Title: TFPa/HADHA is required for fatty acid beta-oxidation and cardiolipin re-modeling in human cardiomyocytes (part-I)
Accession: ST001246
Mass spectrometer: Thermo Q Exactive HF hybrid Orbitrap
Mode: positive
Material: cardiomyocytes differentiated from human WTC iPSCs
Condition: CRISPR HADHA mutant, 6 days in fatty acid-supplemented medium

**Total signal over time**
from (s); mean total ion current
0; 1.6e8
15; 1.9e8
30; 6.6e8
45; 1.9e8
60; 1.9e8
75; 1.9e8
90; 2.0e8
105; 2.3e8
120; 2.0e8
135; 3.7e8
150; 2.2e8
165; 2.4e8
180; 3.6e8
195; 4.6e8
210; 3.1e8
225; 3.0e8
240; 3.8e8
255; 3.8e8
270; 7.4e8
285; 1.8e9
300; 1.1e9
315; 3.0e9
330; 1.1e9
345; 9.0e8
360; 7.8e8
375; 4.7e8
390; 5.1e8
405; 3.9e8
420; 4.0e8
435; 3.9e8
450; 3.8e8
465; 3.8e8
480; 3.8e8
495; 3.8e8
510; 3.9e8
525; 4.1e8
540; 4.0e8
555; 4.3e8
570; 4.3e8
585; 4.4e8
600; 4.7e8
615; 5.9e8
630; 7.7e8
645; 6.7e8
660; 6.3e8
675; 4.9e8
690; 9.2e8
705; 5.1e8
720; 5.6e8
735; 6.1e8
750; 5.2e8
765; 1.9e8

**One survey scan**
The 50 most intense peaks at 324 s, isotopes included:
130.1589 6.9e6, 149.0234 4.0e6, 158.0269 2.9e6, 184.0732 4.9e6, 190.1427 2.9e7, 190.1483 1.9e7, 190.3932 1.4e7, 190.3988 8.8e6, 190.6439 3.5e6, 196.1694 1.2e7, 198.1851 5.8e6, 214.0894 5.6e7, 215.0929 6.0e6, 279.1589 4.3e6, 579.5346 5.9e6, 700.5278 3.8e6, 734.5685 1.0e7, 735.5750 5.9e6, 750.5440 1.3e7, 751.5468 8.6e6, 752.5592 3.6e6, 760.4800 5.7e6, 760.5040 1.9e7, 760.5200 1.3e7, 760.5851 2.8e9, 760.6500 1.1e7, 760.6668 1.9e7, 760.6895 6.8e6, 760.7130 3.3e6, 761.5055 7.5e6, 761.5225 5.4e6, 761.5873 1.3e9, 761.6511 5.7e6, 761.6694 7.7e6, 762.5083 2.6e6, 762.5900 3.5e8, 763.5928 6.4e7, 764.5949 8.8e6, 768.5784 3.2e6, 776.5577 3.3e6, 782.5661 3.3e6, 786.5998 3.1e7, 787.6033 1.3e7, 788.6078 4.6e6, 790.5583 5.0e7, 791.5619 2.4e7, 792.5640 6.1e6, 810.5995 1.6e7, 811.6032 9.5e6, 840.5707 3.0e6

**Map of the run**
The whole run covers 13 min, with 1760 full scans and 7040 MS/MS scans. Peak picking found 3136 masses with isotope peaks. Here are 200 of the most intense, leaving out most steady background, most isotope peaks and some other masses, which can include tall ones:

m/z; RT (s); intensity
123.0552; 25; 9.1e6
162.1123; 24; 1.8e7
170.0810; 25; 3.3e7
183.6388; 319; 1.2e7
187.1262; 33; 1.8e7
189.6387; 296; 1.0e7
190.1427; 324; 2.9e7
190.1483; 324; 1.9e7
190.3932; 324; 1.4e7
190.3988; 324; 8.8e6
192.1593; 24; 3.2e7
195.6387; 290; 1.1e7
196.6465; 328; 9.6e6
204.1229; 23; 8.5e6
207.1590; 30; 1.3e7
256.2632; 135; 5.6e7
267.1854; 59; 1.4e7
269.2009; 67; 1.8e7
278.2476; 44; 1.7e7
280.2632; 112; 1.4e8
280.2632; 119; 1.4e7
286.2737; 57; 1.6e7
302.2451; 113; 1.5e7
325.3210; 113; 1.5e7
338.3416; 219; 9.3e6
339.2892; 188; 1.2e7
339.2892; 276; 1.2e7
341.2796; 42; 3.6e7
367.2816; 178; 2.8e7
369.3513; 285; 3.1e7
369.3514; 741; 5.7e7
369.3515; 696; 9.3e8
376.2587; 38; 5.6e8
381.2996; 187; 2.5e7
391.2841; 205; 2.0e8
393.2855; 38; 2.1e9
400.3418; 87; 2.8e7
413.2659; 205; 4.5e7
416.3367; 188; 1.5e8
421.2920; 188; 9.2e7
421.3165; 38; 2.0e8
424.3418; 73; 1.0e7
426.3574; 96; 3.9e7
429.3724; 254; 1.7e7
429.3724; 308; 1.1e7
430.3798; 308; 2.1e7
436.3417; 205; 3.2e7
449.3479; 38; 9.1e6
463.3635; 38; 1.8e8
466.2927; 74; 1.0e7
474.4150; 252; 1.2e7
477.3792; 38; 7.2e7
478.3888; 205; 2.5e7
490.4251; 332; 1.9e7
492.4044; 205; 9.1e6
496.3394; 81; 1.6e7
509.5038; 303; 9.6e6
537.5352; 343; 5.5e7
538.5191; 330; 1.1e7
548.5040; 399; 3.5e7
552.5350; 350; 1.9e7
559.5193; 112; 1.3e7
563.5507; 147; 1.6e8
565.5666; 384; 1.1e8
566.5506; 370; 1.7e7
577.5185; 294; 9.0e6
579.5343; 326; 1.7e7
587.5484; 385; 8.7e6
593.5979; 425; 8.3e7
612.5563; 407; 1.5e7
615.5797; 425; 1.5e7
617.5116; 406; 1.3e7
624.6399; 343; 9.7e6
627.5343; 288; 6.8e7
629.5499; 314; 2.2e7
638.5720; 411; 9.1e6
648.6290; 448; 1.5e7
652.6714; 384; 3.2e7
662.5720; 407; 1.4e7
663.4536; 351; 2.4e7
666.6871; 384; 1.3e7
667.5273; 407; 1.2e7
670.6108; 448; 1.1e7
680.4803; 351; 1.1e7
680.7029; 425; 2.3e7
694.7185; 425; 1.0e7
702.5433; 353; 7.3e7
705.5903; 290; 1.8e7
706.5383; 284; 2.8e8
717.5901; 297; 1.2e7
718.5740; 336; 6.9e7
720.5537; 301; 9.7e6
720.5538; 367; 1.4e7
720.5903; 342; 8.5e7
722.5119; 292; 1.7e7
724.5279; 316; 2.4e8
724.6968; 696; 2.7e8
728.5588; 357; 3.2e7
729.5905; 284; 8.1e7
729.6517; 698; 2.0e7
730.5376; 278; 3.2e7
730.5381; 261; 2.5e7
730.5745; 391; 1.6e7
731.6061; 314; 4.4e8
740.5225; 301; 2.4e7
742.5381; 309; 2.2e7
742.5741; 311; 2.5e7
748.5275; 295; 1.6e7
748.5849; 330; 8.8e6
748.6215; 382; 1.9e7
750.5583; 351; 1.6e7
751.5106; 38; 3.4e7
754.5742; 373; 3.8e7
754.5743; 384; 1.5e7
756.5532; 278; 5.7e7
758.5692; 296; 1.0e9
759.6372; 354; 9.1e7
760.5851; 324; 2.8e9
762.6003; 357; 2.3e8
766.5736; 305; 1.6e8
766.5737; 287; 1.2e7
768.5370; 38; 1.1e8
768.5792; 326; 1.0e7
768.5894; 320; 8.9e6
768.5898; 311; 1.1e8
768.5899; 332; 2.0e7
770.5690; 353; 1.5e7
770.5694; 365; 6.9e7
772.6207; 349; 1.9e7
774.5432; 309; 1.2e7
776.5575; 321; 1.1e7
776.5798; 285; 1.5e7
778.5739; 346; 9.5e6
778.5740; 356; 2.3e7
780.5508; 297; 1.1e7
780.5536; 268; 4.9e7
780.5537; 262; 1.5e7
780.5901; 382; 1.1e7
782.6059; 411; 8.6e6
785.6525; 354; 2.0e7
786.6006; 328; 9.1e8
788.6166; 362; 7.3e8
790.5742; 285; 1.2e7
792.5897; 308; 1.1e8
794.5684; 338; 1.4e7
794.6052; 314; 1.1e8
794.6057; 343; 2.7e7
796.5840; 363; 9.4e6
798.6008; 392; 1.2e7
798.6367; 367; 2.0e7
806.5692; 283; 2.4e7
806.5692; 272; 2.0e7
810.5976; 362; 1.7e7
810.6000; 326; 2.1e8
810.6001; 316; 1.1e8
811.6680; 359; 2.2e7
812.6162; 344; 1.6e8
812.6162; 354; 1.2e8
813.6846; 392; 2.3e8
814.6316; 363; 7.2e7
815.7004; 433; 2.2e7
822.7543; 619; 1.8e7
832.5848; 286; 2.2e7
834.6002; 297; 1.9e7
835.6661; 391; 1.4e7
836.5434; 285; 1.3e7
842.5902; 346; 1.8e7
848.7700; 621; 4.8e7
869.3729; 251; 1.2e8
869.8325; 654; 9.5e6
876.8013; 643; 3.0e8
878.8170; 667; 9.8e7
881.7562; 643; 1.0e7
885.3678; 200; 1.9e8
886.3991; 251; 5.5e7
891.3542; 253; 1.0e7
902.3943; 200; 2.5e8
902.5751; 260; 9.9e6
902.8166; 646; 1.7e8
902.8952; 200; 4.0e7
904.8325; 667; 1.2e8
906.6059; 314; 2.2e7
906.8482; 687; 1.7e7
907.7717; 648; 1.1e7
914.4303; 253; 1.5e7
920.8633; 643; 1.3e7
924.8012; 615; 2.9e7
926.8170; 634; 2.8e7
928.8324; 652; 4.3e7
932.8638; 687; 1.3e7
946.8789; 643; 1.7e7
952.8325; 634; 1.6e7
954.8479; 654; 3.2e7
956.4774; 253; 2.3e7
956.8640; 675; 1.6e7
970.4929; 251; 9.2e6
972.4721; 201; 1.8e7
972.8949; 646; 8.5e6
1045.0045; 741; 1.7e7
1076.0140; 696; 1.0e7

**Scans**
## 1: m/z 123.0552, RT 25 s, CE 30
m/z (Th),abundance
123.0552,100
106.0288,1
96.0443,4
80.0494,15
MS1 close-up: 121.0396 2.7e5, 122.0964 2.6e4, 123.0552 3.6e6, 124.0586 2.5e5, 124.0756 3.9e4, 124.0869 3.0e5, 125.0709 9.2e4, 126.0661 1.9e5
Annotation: [M+H]+ of C6H6N2O, probably Nicotinamide, NC(=O)c1cccnc1. Class: Pyridines and derivatives.
Candidates for C6H6N2O [M+H]+, with the chance of each:
0.88 Nicotinamide, NC(=O)c1cccnc1
0.12 something else
Fragment ions:
123.0552 = C6H7N2O+ precursor
106.0288 = C6H4NO+ (NH3 lost)
96.0443 = C5H6NO+ (HCN lost)
80.0494 = C5H6N+ (HNCO lost)

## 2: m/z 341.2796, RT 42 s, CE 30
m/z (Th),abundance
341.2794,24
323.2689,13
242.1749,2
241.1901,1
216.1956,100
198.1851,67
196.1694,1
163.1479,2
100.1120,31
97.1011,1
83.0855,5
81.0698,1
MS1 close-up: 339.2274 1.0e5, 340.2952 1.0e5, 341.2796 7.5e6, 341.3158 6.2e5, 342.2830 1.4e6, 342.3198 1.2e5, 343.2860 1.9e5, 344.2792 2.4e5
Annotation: Putatively CUDA (internal standard) (C19H36N2O3, [M+H]+): C(CCCCCCCN=C(O)NC1CCCCC1)CCCC(=O)O The spectrum does not place double bonds or branches.
Fragment ions:
341.2794 = C19H37N2O3+ precursor
323.2689 = C19H35N2O2+ (H2O lost)
242.1749 = C13H24NO3+ (C6H13N lost)
241.1901 = C13H25N2O2+ (C6H12O lost)
216.1956 = C12H26NO2+ (C7H11NO lost)
198.1851 = C12H24NO+ (C7H13NO2 lost)
196.1694 = C12H22NO+ (C7H15NO2 lost)
163.1479 = C12H19+ (C7H18N2O3 lost)
100.1120 = C6H14N+
97.1011 = C7H13+
83.0855 = C6H11+
81.0698 = C6H9+

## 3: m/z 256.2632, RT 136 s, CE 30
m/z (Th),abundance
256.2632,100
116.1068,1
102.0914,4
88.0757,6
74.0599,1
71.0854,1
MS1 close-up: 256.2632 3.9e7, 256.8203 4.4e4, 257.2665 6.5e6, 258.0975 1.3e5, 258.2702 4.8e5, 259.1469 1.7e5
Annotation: Tentative: Palmitamide (C16H33NO, [M+H]+), CCCCCCCCCCCCCCCC(N)=O, or a close isomer. Lipid shorthand: FA 16:0 amide. Chain, branch and double-bond positions are not determined.
Fragment ions:
256.2632 = C16H34NO+ precursor
116.1068 = C6H14NO+ (C10H20 lost)
102.0914 = C5H12NO+ (C11H22 lost)
88.0757 = C4H10NO+ (C12H24 lost)
74.0599 = C3H8NO+ (C13H26 lost)
71.0854 = C5H11+ (C11H23NO lost)

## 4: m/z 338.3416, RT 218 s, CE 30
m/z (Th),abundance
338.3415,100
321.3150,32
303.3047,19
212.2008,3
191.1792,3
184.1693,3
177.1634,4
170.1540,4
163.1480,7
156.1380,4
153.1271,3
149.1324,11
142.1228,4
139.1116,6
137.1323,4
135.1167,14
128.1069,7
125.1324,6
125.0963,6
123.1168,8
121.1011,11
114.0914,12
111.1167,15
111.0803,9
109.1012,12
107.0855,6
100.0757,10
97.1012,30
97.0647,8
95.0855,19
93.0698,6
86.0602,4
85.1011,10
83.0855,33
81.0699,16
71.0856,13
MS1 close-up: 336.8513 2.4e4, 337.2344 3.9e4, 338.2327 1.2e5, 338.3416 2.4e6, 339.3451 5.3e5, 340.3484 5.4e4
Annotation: [M+H]+ of FA 22:1 amide, C22H43NO; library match, given at the level the spectrum supports.
Fragment ions:
338.3415 = C22H44NO+ precursor
321.3150 = C22H41O+ (NH3 lost)
303.3047 = C22H39+ (H2O + NH3 lost)
212.2008 = C13H26NO+ (C9H18 lost)
184.1693 = C11H22NO+ (C11H22 lost)
177.1634 = C13H21+
170.1540 = C10H20NO+ (C12H24 lost)
163.1480 = C12H19+
156.1380 = C9H18NO+ (C13H26 lost)
153.1271 = C10H17O+ (C12H27N lost)
149.1324 = C11H17+
142.1228 = C8H16NO+ (C14H28 lost)
139.1116 = C9H15O+ (C13H29N lost)
137.1323 = C10H17+
135.1167 = C10H15+
128.1069 = C7H14NO+
125.1324 = C9H17+
125.0963 = C8H13O+
123.1168 = C9H15+
121.1011 = C9H13+
114.0914 = C6H12NO+
111.1167 = C8H15+
111.0803 = C7H11O+
109.1012 = C8H13+
107.0855 = C8H11+
100.0757 = C5H10NO+
97.1012 = C7H13+
97.0647 = C6H9O+
95.0855 = C7H11+
93.0698 = C7H9+
86.0602 = C4H8NO+
85.1011 = C6H13+
83.0855 = C6H11+
81.0699 = C6H9+
71.0856 = C5H11+

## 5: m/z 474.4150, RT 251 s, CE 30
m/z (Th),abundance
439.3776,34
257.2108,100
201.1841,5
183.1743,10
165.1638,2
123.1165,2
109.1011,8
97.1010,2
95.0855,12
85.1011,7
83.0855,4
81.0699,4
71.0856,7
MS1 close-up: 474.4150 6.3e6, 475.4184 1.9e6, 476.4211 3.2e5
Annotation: diacylglycerol; DG 12:0_12:0; C27H52O5; [M+NH4]+.
Fragment ions:
439.3776 = C27H51O4+ (H2O + NH3 lost)
257.2108 = C15H29O3+
201.1841 = C12H25O2+
183.1743 = C12H23O+
109.1011 = C8H13+
95.0855 = C7H11+
85.1011 = C6H13+
83.0855 = C6H11+
81.0699 = C6H9+
71.0856 = C5H11+

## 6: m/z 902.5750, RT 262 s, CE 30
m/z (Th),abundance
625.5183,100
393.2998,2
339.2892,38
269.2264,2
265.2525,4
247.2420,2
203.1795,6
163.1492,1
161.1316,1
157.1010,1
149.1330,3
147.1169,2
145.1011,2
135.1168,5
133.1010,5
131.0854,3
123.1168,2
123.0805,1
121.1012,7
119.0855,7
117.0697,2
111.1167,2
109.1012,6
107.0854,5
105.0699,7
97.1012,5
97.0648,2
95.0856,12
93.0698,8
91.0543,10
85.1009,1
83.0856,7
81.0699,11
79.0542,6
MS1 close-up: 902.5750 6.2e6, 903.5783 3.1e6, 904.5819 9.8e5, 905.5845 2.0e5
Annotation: PI 38:5, C47H81O13P, [M+NH4]+; phosphatidylinositol by its class-specific fragments.
Fragment ions:
625.5183 = C41H69O4+
339.2892 = C21H39O3+
203.1795 = C15H23+
135.1168 = C10H15+
133.1010 = C10H13+
121.1012 = C9H13+
119.0855 = C9H11+
109.1012 = C8H13+
107.0854 = C8H11+
105.0699 = C8H9+
97.1012 = C7H13+
95.0856 = C7H11+
93.0698 = C7H9+
91.0543 = C7H7+
83.0856 = C6H11+
81.0699 = C6H9+
79.0542 = C6H7+

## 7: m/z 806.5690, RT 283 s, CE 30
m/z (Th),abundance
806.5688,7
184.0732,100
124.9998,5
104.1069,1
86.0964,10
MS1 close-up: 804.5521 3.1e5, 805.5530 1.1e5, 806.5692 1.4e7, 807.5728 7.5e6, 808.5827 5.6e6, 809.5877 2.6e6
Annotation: [M+H]+ of PC 38:6, C46H80NO8P.
Fragment ions:
806.5688 = C46H81NO8P+ precursor
184.0732 = C5H15NO4P+
124.9998 = C2H6O4P+
86.0964 = C5H12N+

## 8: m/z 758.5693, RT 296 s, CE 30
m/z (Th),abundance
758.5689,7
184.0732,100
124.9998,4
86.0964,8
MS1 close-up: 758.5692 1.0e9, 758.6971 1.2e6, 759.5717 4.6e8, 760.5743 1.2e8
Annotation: [M+H]+ of PC 34:2, C42H80NO8P.
Fragment ions:
758.5689 = C42H81NO8P+ precursor
184.0732 = C5H15NO4P+
124.9998 = C2H6O4P+
86.0964 = C5H12N+

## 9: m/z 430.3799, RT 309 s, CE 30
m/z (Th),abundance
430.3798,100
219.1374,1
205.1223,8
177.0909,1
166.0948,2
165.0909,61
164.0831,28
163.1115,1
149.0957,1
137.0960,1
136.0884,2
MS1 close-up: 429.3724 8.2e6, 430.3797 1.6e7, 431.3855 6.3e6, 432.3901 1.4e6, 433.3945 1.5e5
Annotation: Tentative: alpha-Tocopherol (C29H50O2, [M]+), Cc1c(C)c2c(c(C)c1O)CCC(C)(CCCC(C)CCCC(C)CCCC(C)C)O2, or a close isomer. The spectrum does not place double bonds or branches.
Fragment ions:
430.3798 = C29H50O2+ precursor
219.1374 = C14H19O2+
205.1223 = C13H17O2+
165.0909 = C10H13O2+
163.1115 = C11H15O+

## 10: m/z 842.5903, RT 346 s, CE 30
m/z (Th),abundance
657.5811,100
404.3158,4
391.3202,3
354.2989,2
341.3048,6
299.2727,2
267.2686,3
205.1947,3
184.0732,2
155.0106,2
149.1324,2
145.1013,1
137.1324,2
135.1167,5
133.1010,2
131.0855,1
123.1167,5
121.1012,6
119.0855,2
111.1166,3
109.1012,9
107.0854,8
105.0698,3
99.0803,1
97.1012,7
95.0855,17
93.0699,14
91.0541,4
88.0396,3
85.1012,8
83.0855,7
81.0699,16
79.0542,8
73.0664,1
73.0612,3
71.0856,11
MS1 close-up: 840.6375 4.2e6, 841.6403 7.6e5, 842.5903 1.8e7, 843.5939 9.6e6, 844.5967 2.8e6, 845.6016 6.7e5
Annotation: phosphatidylserine; PS 40:3; C46H84NO10P; [M+H]+.
Fragment ions:
657.5811 = C43H77O4+ (C3H8NO6P lost)
341.3048 = C21H41O3+
135.1167 = C10H15+
123.1167 = C9H15+
121.1012 = C9H13+
109.1012 = C8H13+
107.0854 = C8H11+
97.1012 = C7H13+
95.0855 = C7H11+
93.0699 = C7H9+
91.0541 = C7H7+
85.1012 = C6H13+
83.0855 = C6H11+
81.0699 = C6H9+
79.0542 = C6H7+
71.0856 = C5H11+

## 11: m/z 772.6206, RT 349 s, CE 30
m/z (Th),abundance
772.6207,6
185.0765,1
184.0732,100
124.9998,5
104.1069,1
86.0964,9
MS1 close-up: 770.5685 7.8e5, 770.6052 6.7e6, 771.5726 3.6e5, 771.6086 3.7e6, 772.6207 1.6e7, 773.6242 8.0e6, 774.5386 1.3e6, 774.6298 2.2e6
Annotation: Level 3: PC O-36:2 | C44H86NO7P | [M+H]+.
Fragment ions:
772.6207 = C44H87NO7P+ precursor
184.0732 = C5H15NO4P+
124.9998 = C2H6O4P+
86.0964 = C5H12N+

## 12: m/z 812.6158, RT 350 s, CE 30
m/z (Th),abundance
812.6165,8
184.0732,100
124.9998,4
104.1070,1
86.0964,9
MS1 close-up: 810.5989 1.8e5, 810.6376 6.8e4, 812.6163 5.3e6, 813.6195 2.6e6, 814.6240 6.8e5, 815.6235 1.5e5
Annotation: [M+H]+ of PC 38:3, C46H86NO8P.
Fragment ions:
812.6165 = C46H87NO8P+ precursor
184.0732 = C5H15NO4P+
124.9998 = C2H6O4P+
86.0964 = C5H12N+

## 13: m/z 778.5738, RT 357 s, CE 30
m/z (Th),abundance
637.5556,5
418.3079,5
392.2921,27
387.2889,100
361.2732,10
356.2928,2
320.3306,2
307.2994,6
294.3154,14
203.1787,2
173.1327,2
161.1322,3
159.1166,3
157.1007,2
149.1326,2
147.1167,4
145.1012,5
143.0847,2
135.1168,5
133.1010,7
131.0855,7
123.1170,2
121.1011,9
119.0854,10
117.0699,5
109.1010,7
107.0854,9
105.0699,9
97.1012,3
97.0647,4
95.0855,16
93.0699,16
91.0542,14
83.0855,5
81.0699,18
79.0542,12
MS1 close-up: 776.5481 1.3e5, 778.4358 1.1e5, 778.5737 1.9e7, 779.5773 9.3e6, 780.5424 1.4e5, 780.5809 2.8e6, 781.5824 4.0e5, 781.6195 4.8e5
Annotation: A weak lead: PE O-40:6, C45H80NO7P, [M+H]+.
Fragment ions:
637.5556 = C43H73O3+ (C2H8NO4P lost)
418.3079 = C22H45NO4P+
392.2921 = C20H43NO4P+
387.2889 = C25H39O3+
361.2732 = C23H37O3+
307.2994 = C21H39O+
294.3154 = C20H40N+
145.1012 = C11H13+
135.1168 = C10H15+
133.1010 = C10H13+
131.0855 = C10H11+
121.1011 = C9H13+
119.0854 = C9H11+
117.0699 = C9H9+
109.1010 = C8H13+
107.0854 = C8H11+
105.0699 = C8H9+
97.0647 = C6H9O+
95.0855 = C7H11+
93.0699 = C7H9+
91.0542 = C7H7+
83.0855 = C6H11+
81.0699 = C6H9+
79.0542 = C6H7+

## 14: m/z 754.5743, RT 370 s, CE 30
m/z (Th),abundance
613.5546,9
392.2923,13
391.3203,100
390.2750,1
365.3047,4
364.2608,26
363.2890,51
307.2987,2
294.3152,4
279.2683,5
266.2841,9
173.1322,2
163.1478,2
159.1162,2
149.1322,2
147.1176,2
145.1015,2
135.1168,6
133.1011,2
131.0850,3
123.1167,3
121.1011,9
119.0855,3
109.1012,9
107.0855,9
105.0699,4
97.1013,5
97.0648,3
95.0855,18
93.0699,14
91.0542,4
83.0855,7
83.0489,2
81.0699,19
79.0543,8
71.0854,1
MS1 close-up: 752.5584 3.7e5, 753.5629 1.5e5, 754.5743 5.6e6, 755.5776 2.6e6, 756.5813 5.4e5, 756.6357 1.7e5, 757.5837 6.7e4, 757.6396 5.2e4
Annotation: [M+H]+ of PE O-38:4, C43H80NO7P.
Fragment ions:
613.5546 = C41H73O3+ (C2H8NO4P lost)
392.2923 = C20H43NO4P+
391.3203 = C25H43O3+
365.3047 = C23H41O3+
364.2608 = C18H39NO4P+
363.2890 = C23H39O3+
279.2683 = C19H35O+
266.2841 = C18H36N+
135.1168 = C10H15+
121.1011 = C9H13+
109.1012 = C8H13+
107.0855 = C8H11+
97.1013 = C7H13+
95.0855 = C7H11+
93.0699 = C7H9+
91.0542 = C7H7+
83.0855 = C6H11+
81.0699 = C6H9+
79.0543 = C6H7+

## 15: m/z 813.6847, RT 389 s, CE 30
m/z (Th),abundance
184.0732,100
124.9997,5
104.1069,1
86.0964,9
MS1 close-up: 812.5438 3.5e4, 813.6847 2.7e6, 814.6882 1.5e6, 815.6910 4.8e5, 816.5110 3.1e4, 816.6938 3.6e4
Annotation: [M+H]+ of SM 42:2;O2, C47H93N2O6P.
Fragment ions:
184.0732 = C5H15NO4P+
124.9997 = C2H6O4P+
86.0964 = C5H12N+

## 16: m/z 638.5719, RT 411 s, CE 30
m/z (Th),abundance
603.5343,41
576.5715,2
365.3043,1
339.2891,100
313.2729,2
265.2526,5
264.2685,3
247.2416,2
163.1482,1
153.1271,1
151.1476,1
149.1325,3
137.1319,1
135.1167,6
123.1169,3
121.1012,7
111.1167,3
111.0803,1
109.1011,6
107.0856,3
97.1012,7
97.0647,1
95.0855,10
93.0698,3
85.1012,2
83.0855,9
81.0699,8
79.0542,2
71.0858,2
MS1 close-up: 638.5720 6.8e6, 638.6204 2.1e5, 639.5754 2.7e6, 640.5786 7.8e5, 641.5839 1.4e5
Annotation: diacylglycerol; DG 18:1_18:1; C39H72O5; [M+NH4]+. Chain lengths come from the fragments; sn-positions and double-bond positions are open.
Fragment ions:
603.5343 = C39H71O4+ (H2O + NH3 lost)
339.2891 = C21H39O3+
265.2526 = C18H33O+
135.1167 = C10H15+
121.1012 = C9H13+
109.1011 = C8H13+
97.1012 = C7H13+
95.0855 = C7H11+
83.0855 = C6H11+
81.0699 = C6H9+

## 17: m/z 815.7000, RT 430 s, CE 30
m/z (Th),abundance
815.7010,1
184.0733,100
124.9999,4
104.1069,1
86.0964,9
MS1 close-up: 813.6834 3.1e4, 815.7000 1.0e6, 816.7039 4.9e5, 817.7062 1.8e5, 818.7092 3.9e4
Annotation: [M+H]+ of SM 42:1;O2, C47H95N2O6P.
Fragment ions:
815.7010 = C47H96N2O6P+ precursor
184.0733 = C5H15NO4P+
124.9999 = C2H6O4P+
86.0964 = C5H12N+

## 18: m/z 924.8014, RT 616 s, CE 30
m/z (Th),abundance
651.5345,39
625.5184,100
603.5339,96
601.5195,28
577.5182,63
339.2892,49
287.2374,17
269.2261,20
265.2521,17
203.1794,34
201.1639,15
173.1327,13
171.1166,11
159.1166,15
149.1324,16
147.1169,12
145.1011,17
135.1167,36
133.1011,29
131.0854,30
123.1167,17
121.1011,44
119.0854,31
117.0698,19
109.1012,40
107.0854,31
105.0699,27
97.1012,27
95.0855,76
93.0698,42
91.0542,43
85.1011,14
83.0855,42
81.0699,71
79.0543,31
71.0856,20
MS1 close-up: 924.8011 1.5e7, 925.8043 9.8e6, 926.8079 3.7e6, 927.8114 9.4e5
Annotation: triacylglycerol; TG 56:6; C59H102O6; [M+NH4]+.
Fragment ions:
651.5345 = C43H71O4+
625.5184 = C41H69O4+
603.5339 = C39H71O4+
601.5195 = C39H69O4+
577.5182 = C37H69O4+
339.2892 = C21H39O3+
287.2374 = C20H31O+
269.2261 = C20H29+
265.2521 = C18H33O+
203.1794 = C15H23+
201.1639 = C15H21+
173.1327 = C13H17+
171.1166 = C13H15+
159.1166 = C12H15+
149.1324 = C11H17+
147.1169 = C11H15+
145.1011 = C11H13+
135.1167 = C10H15+
133.1011 = C10H13+
131.0854 = C10H11+
123.1167 = C9H15+
121.1011 = C9H13+
119.0854 = C9H11+
117.0698 = C9H9+
109.1012 = C8H13+
107.0854 = C8H11+
105.0699 = C8H9+
97.1012 = C7H13+
95.0855 = C7H11+
93.0698 = C7H9+
91.0542 = C7H7+
85.1011 = C6H13+
83.0855 = C6H11+
81.0699 = C6H9+
79.0543 = C6H7+
71.0856 = C5H11+

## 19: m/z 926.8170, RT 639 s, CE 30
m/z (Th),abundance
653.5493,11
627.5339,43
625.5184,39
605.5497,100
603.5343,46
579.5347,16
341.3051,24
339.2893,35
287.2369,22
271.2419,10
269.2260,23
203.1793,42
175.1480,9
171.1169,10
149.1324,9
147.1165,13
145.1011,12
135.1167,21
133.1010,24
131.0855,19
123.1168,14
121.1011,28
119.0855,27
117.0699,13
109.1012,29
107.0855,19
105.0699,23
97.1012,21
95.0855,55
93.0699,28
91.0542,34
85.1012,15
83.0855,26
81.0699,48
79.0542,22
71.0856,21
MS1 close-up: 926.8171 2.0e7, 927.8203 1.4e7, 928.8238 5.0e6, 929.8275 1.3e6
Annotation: [M+NH4]+ of TG 56:5, C59H104O6 (rule-based lipid annotation).
Fragment ions:
653.5493 = C43H73O4+
627.5339 = C41H71O4+
625.5184 = C41H69O4+
605.5497 = C39H73O4+
603.5343 = C39H71O4+
579.5347 = C37H71O4+
341.3051 = C21H41O3+
339.2893 = C21H39O3+
287.2369 = C20H31O+
271.2419 = C20H31+
269.2260 = C20H29+
203.1793 = C15H23+
175.1480 = C13H19+
171.1169 = C13H15+
149.1324 = C11H17+
147.1165 = C11H15+
145.1011 = C11H13+
135.1167 = C10H15+
133.1010 = C10H13+
131.0855 = C10H11+
123.1168 = C9H15+
121.1011 = C9H13+
119.0855 = C9H11+
117.0699 = C9H9+
109.1012 = C8H13+
107.0855 = C8H11+
105.0699 = C8H9+
97.1012 = C7H13+
95.0855 = C7H11+
93.0699 = C7H9+
91.0542 = C7H7+
85.1012 = C6H13+
83.0855 = C6H11+
81.0699 = C6H9+
79.0542 = C6H7+
71.0856 = C5H11+

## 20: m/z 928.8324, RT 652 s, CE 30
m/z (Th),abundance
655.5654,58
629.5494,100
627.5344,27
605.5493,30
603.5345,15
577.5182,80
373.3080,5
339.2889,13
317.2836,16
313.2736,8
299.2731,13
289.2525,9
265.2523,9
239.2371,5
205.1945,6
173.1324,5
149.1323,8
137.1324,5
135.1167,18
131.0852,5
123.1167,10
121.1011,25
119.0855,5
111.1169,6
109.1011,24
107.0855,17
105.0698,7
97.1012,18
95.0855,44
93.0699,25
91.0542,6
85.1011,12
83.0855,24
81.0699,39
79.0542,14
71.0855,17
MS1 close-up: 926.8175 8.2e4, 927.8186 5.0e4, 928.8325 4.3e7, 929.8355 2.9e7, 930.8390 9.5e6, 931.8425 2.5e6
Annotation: [M+NH4]+ of TG 56:4, C59H106O6 (rule-based lipid annotation).
Fragment ions:
655.5654 = C43H75O4+
629.5494 = C41H73O4+
627.5344 = C41H71O4+
605.5493 = C39H73O4+
603.5345 = C39H71O4+
577.5182 = C37H69O4+
339.2889 = C21H39O3+
317.2836 = C22H37O+
313.2736 = C19H37O3+
299.2731 = C22H35+
289.2525 = C20H33O+
265.2523 = C18H33O+
239.2371 = C16H31O+
205.1945 = C15H25+
173.1324 = C13H17+
149.1323 = C11H17+
137.1324 = C10H17+
135.1167 = C10H15+
131.0852 = C10H11+
123.1167 = C9H15+
121.1011 = C9H13+
119.0855 = C9H11+
111.1169 = C8H15+
109.1011 = C8H13+
107.0855 = C8H11+
105.0698 = C8H9+
97.1012 = C7H13+
95.0855 = C7H11+
93.0699 = C7H9+
91.0542 = C7H7+
85.1011 = C6H13+
83.0855 = C6H11+
81.0699 = C6H9+
79.0542 = C6H7+
71.0855 = C5H11+

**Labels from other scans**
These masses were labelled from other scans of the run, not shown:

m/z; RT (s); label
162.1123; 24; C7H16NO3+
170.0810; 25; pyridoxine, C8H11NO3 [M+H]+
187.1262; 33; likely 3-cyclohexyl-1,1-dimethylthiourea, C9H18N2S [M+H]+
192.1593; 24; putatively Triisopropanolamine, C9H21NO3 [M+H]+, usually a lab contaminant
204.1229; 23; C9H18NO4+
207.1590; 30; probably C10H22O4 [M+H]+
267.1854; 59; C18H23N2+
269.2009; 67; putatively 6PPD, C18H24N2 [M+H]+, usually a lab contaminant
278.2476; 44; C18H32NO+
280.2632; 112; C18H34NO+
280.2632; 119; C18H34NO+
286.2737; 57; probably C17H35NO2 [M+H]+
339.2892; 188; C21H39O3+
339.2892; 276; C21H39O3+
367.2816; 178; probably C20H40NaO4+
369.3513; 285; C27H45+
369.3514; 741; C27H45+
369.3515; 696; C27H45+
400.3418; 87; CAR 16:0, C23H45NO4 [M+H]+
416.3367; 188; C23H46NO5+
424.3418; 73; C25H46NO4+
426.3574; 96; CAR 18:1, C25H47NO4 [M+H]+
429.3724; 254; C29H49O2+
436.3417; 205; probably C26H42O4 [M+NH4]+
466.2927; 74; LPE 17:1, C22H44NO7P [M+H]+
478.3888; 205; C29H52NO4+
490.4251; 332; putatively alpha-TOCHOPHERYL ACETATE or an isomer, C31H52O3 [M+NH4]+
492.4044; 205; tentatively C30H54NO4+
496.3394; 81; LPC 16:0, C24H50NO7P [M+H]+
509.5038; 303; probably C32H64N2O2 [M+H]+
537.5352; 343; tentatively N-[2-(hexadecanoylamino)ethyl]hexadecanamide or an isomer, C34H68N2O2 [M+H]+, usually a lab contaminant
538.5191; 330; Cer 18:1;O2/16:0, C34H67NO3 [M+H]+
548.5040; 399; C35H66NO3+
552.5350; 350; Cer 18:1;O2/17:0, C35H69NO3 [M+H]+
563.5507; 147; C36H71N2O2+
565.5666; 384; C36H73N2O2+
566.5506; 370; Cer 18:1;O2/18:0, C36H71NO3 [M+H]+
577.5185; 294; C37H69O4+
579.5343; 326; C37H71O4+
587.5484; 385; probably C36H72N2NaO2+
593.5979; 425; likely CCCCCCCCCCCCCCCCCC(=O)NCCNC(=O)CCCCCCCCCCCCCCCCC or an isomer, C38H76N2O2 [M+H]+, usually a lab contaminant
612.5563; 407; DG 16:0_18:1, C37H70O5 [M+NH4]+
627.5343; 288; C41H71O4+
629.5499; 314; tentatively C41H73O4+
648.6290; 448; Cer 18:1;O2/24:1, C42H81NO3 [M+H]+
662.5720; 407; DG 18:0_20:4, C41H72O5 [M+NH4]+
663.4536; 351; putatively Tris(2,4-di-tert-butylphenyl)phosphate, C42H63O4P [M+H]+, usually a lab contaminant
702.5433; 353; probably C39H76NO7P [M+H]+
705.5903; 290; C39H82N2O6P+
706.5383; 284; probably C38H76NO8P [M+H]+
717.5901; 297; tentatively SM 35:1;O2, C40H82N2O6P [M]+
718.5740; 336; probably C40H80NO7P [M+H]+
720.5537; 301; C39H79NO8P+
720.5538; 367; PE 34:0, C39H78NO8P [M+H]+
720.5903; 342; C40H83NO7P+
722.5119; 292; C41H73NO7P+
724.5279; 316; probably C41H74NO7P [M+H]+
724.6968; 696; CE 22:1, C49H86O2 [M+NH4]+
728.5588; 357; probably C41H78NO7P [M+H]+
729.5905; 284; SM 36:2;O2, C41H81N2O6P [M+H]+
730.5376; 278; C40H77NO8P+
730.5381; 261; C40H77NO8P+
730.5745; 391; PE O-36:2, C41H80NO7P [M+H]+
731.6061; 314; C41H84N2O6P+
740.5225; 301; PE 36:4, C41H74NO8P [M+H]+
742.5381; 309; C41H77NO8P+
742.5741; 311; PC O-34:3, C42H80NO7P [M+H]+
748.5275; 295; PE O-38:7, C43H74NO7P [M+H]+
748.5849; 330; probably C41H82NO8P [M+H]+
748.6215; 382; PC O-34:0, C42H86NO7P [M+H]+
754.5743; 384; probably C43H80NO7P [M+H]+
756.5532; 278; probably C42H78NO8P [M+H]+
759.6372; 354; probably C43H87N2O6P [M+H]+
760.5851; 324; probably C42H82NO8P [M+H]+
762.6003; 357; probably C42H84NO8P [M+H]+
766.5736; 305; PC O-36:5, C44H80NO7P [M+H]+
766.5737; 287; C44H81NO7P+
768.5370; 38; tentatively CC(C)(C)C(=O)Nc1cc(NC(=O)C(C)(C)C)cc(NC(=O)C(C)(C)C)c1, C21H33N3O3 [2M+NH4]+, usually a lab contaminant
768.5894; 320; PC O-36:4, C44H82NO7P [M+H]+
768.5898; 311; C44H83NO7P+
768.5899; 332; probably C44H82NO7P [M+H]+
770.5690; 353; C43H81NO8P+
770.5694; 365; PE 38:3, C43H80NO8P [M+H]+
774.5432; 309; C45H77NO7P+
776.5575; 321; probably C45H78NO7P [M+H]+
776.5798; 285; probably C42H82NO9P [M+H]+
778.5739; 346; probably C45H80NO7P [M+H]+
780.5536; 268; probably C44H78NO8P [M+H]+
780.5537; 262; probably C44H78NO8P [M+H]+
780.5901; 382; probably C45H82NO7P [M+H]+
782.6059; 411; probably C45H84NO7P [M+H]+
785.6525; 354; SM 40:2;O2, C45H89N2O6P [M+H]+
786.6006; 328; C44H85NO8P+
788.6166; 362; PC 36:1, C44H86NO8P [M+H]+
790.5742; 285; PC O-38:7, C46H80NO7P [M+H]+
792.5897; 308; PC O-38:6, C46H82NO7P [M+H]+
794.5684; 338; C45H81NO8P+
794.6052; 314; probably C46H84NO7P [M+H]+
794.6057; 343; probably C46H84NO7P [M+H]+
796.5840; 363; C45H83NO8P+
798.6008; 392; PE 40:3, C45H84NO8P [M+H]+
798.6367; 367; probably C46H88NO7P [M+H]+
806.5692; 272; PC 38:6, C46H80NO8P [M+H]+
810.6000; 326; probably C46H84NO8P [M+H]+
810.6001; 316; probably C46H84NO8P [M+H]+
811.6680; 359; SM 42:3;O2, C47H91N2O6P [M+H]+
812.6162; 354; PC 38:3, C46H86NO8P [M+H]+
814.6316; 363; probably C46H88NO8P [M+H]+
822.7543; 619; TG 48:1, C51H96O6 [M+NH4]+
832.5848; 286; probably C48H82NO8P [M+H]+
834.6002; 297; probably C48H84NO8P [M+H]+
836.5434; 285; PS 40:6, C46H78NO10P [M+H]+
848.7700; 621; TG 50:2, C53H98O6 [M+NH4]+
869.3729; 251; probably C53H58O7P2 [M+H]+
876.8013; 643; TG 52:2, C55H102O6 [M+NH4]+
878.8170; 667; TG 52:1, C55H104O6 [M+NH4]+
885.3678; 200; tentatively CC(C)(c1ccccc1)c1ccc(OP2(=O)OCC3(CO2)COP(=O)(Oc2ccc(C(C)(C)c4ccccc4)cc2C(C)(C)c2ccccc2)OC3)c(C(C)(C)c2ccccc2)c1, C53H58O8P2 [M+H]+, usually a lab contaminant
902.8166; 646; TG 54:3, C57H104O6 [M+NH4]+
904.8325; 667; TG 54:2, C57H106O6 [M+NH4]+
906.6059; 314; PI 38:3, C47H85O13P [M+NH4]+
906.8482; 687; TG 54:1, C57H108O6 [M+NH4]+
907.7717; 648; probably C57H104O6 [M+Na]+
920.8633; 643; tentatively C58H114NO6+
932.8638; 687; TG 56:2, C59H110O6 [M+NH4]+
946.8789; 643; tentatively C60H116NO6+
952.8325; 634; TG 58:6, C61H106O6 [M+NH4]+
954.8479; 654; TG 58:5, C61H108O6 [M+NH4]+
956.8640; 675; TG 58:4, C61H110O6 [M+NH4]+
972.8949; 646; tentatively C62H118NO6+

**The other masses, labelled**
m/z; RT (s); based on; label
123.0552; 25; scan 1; likely Nicotinamide, C6H6N2O [M+H]+
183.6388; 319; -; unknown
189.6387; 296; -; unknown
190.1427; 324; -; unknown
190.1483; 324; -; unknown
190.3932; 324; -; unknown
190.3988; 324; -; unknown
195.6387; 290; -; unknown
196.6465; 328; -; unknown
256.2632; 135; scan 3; tentatively Palmitamide or an isomer, C16H33NO [M+H]+, usually a lab contaminant
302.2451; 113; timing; probably [M+Na]+ of the molecule that gives 280.2632 (C18H33NO)
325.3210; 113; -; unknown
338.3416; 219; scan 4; putatively FA 22:1 amide, C22H43NO [M+H]+, usually a lab contaminant
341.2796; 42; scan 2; putatively CUDA (internal standard) or an isomer, C19H36N2O3 [M+H]+, often an added standard
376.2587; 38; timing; probably [M+H]+ of the molecule that gives 768.5370 (C21H33N3O3), usually a lab contaminant
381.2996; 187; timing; probably [M+H-H2O]+ of the molecule that gives 416.3367 (C23H42O5)
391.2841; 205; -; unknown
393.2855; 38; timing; probably [M+NH4]+ of the molecule that gives 768.5370 (C21H33N3O3), usually a lab contaminant
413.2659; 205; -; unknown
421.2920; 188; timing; probably [M+Na]+ of the molecule that gives 416.3367 (C23H42O5)
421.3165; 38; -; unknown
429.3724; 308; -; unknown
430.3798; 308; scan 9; tentatively alpha-Tocopherol or an isomer, C29H50O2 [M]+
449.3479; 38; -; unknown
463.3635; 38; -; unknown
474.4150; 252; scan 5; DG 12:0_12:0, C27H52O5 [M+NH4]+
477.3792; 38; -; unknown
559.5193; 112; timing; probably [2M+H]+ of the molecule that gives 280.2632 (C18H33NO)
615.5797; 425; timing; probably [M+Na]+ of the molecule that gives 593.5979 (C38H76N2O2), usually a lab contaminant
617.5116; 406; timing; probably [M+Na]+ of the molecule that gives 612.5563 (DG 16:0_18:1)
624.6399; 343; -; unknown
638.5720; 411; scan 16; DG 18:1_18:1, C39H72O5 [M+NH4]+
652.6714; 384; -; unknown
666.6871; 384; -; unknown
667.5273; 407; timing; probably [M+Na]+ of the molecule that gives 662.5720 (DG 18:0_20:4)
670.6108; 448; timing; probably [M+Na]+ of the molecule that gives 648.6290 (Cer 18:1;O2/24:1)
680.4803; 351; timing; probably [M+NH4]+ of the molecule that gives 663.4536 (putatively Tris(2,4-di-tert-butylphenyl)phosphate), usually a lab contaminant
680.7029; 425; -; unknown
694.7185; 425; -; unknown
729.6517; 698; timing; probably [M+Na]+ of the molecule that gives 724.6968 (CE 22:1)
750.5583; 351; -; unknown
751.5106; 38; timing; probably [2M+H]+ of the molecule that gives 768.5370 (C21H33N3O3), usually a lab contaminant
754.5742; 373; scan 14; PE O-38:4, C43H80NO7P [M+H]+
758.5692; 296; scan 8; PC 34:2, C42H80NO8P [M+H]+
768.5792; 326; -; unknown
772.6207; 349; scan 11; PC O-36:2, C44H86NO7P [M+H]+
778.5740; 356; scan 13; tentatively PE O-40:6, C45H80NO7P [M+H]+
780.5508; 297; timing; probably [M+Na]+ of the molecule that gives 758.5692 (PC 34:2)
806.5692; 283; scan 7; PC 38:6, C46H80NO8P [M+H]+
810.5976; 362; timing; probably [M+Na]+ of the molecule that gives 788.6166 (PC 36:1)
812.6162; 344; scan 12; PC 38:3, C46H86NO8P [M+H]+
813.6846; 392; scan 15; SM 42:2;O2, C47H93N2O6P [M+H]+
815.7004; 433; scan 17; SM 42:1;O2, C47H95N2O6P [M+H]+
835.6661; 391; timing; probably [M+Na]+ of the molecule that gives 813.6846 (SM 42:2;O2)
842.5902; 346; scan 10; PS 40:3, C46H84NO10P [M+H]+
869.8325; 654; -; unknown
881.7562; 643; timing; probably [M+Na]+ of the molecule that gives 876.8013 (TG 52:2)
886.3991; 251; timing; probably [M+NH4]+ of the molecule that gives 869.3729 (C53H58O7P2)
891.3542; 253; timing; probably [M+Na]+ of the molecule that gives 869.3729 (C53H58O7P2)
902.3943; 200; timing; probably [M+NH4]+ of the molecule that gives 885.3678 (C53H58O8P2), usually a lab contaminant
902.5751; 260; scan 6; PI 38:5, C47H81O13P [M+NH4]+
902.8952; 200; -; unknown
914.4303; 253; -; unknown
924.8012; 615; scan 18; TG 56:6, C59H102O6 [M+NH4]+
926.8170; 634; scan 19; TG 56:5, C59H104O6 [M+NH4]+
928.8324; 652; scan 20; TG 56:4, C59H106O6 [M+NH4]+
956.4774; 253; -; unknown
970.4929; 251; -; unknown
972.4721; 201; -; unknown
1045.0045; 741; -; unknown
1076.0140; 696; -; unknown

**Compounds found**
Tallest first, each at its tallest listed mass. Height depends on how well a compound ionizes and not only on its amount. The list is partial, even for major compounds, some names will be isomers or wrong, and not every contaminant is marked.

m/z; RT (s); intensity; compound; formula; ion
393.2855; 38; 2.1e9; tentatively CC(C)(C)C(=O)Nc1cc(NC(=O)C(C)(C)C)cc(NC(=O)C(C)(C)C)c1, usually a lab contaminant; C21H33N3O3; probably [M+NH4]+
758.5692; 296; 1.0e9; PC 34:2; C42H80NO8P; [M+H]+
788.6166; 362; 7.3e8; PC 36:1; C44H86NO8P; [M+H]+
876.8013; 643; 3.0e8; TG 52:2; C55H102O6; [M+NH4]+
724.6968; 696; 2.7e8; CE 22:1; C49H86O2; [M+NH4]+
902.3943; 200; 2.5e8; tentatively CC(C)(c1ccccc1)c1ccc(OP2(=O)OCC3(CO2)COP(=O)(Oc2ccc(C(C)(C)c4ccccc4)cc2C(C)(C)c2ccccc2)OC3)c(C(C)(C)c2ccccc2)c1, usually a lab contaminant; C53H58O8P2; probably [M+NH4]+
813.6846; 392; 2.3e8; SM 42:2;O2; C47H93N2O6P; [M+H]+
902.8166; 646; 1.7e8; TG 54:3; C57H104O6; [M+NH4]+
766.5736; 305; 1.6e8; PC O-36:5; C44H80NO7P; [M+H]+
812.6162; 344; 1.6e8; PC 38:3; C46H86NO8P; [M+H]+
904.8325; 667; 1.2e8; TG 54:2; C57H106O6; [M+NH4]+
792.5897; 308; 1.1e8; PC O-38:6; C46H82NO7P; [M+H]+
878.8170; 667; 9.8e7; TG 52:1; C55H104O6; [M+NH4]+
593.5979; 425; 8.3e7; likely CCCCCCCCCCCCCCCCCC(=O)NCCNC(=O)CCCCCCCCCCCCCCCCC or an isomer, usually a lab contaminant; C38H76N2O2; [M+H]+
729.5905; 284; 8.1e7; SM 36:2;O2; C41H81N2O6P; [M+H]+
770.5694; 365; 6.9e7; PE 38:3; C43H80NO8P; [M+H]+
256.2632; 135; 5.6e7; tentatively Palmitamide or an isomer, usually a lab contaminant; C16H33NO; [M+H]+
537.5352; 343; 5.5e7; tentatively N-[2-(hexadecanoylamino)ethyl]hexadecanamide or an isomer, usually a lab contaminant; C34H68N2O2; [M+H]+
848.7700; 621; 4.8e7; TG 50:2; C53H98O6; [M+NH4]+
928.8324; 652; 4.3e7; TG 56:4; C59H106O6; [M+NH4]+
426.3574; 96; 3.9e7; CAR 18:1; C25H47NO4; [M+H]+
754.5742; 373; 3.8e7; PE O-38:4; C43H80NO7P; [M+H]+
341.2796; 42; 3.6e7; putatively CUDA (internal standard) or an isomer, often an added standard; C19H36N2O3; [M+H]+
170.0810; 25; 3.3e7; pyridoxine; C8H11NO3; [M+H]+
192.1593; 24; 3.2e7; putatively Triisopropanolamine, usually a lab contaminant; C9H21NO3; [M+H]+
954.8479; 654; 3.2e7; TG 58:5; C61H108O6; [M+NH4]+
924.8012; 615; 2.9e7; TG 56:6; C59H102O6; [M+NH4]+
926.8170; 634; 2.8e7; TG 56:5; C59H104O6; [M+NH4]+
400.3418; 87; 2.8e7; CAR 16:0; C23H45NO4; [M+H]+
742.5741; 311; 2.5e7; PC O-34:3; C42H80NO7P; [M+H]+
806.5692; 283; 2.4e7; PC 38:6; C46H80NO8P; [M+H]+
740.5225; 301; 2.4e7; PE 36:4; C41H74NO8P; [M+H]+
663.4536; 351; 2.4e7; putatively Tris(2,4-di-tert-butylphenyl)phosphate, usually a lab contaminant; C42H63O4P; [M+H]+
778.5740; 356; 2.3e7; tentatively PE O-40:6; C45H80NO7P; [M+H]+
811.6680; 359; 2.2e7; SM 42:3;O2; C47H91N2O6P; [M+H]+
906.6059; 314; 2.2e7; PI 38:3; C47H85O13P; [M+NH4]+
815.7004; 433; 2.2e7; SM 42:1;O2; C47H95N2O6P; [M+H]+
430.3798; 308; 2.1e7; tentatively alpha-Tocopherol or an isomer; C29H50O2; [M]+
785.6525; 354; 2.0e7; SM 40:2;O2; C45H89N2O6P; [M+H]+
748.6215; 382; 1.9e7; PC O-34:0; C42H86NO7P; [M+H]+
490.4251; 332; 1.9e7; putatively alpha-TOCHOPHERYL ACETATE or an isomer; C31H52O3; [M+NH4]+
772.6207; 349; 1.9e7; PC O-36:2; C44H86NO7P; [M+H]+
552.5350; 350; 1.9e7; Cer 18:1;O2/17:0; C35H69NO3; [M+H]+
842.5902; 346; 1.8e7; PS 40:3; C46H84NO10P; [M+H]+
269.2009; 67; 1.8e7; putatively 6PPD, usually a lab contaminant; C18H24N2; [M+H]+
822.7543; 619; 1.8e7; TG 48:1; C51H96O6; [M+NH4]+
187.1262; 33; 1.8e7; likely 3-cyclohexyl-1,1-dimethylthiourea; C9H18N2S; [M+H]+
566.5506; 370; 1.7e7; Cer 18:1;O2/18:0; C36H71NO3; [M+H]+
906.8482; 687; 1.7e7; TG 54:1; C57H108O6; [M+NH4]+
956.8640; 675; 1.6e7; TG 58:4; C61H110O6; [M+NH4]+
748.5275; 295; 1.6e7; PE O-38:7; C43H74NO7P; [M+H]+
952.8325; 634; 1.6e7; TG 58:6; C61H106O6; [M+NH4]+
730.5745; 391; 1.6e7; PE O-36:2; C41H80NO7P; [M+H]+
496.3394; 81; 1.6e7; LPC 16:0; C24H50NO7P; [M+H]+
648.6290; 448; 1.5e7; Cer 18:1;O2/24:1; C42H81NO3; [M+H]+
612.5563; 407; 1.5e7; DG 16:0_18:1; C37H70O5; [M+NH4]+
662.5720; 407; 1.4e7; DG 18:0_20:4; C41H72O5; [M+NH4]+
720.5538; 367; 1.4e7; PE 34:0; C39H78NO8P; [M+H]+
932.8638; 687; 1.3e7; TG 56:2; C59H110O6; [M+NH4]+
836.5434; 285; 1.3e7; PS 40:6; C46H78NO10P; [M+H]+
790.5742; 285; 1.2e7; PC O-38:7; C46H80NO7P; [M+H]+
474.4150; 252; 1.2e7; DG 12:0_12:0; C27H52O5; [M+NH4]+
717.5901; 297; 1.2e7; tentatively SM 35:1;O2; C40H82N2O6P; [M]+
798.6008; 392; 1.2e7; PE 40:3; C45H84NO8P; [M+H]+
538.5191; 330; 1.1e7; Cer 18:1;O2/16:0; C34H67NO3; [M+H]+
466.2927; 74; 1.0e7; LPE 17:1; C22H44NO7P; [M+H]+
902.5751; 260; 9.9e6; PI 38:5; C47H81O13P; [M+NH4]+
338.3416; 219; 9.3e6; putatively FA 22:1 amide, usually a lab contaminant; C22H43NO; [M+H]+
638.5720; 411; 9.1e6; DG 18:1_18:1; C39H72O5; [M+NH4]+
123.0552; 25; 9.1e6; likely Nicotinamide; C6H6N2O; [M+H]+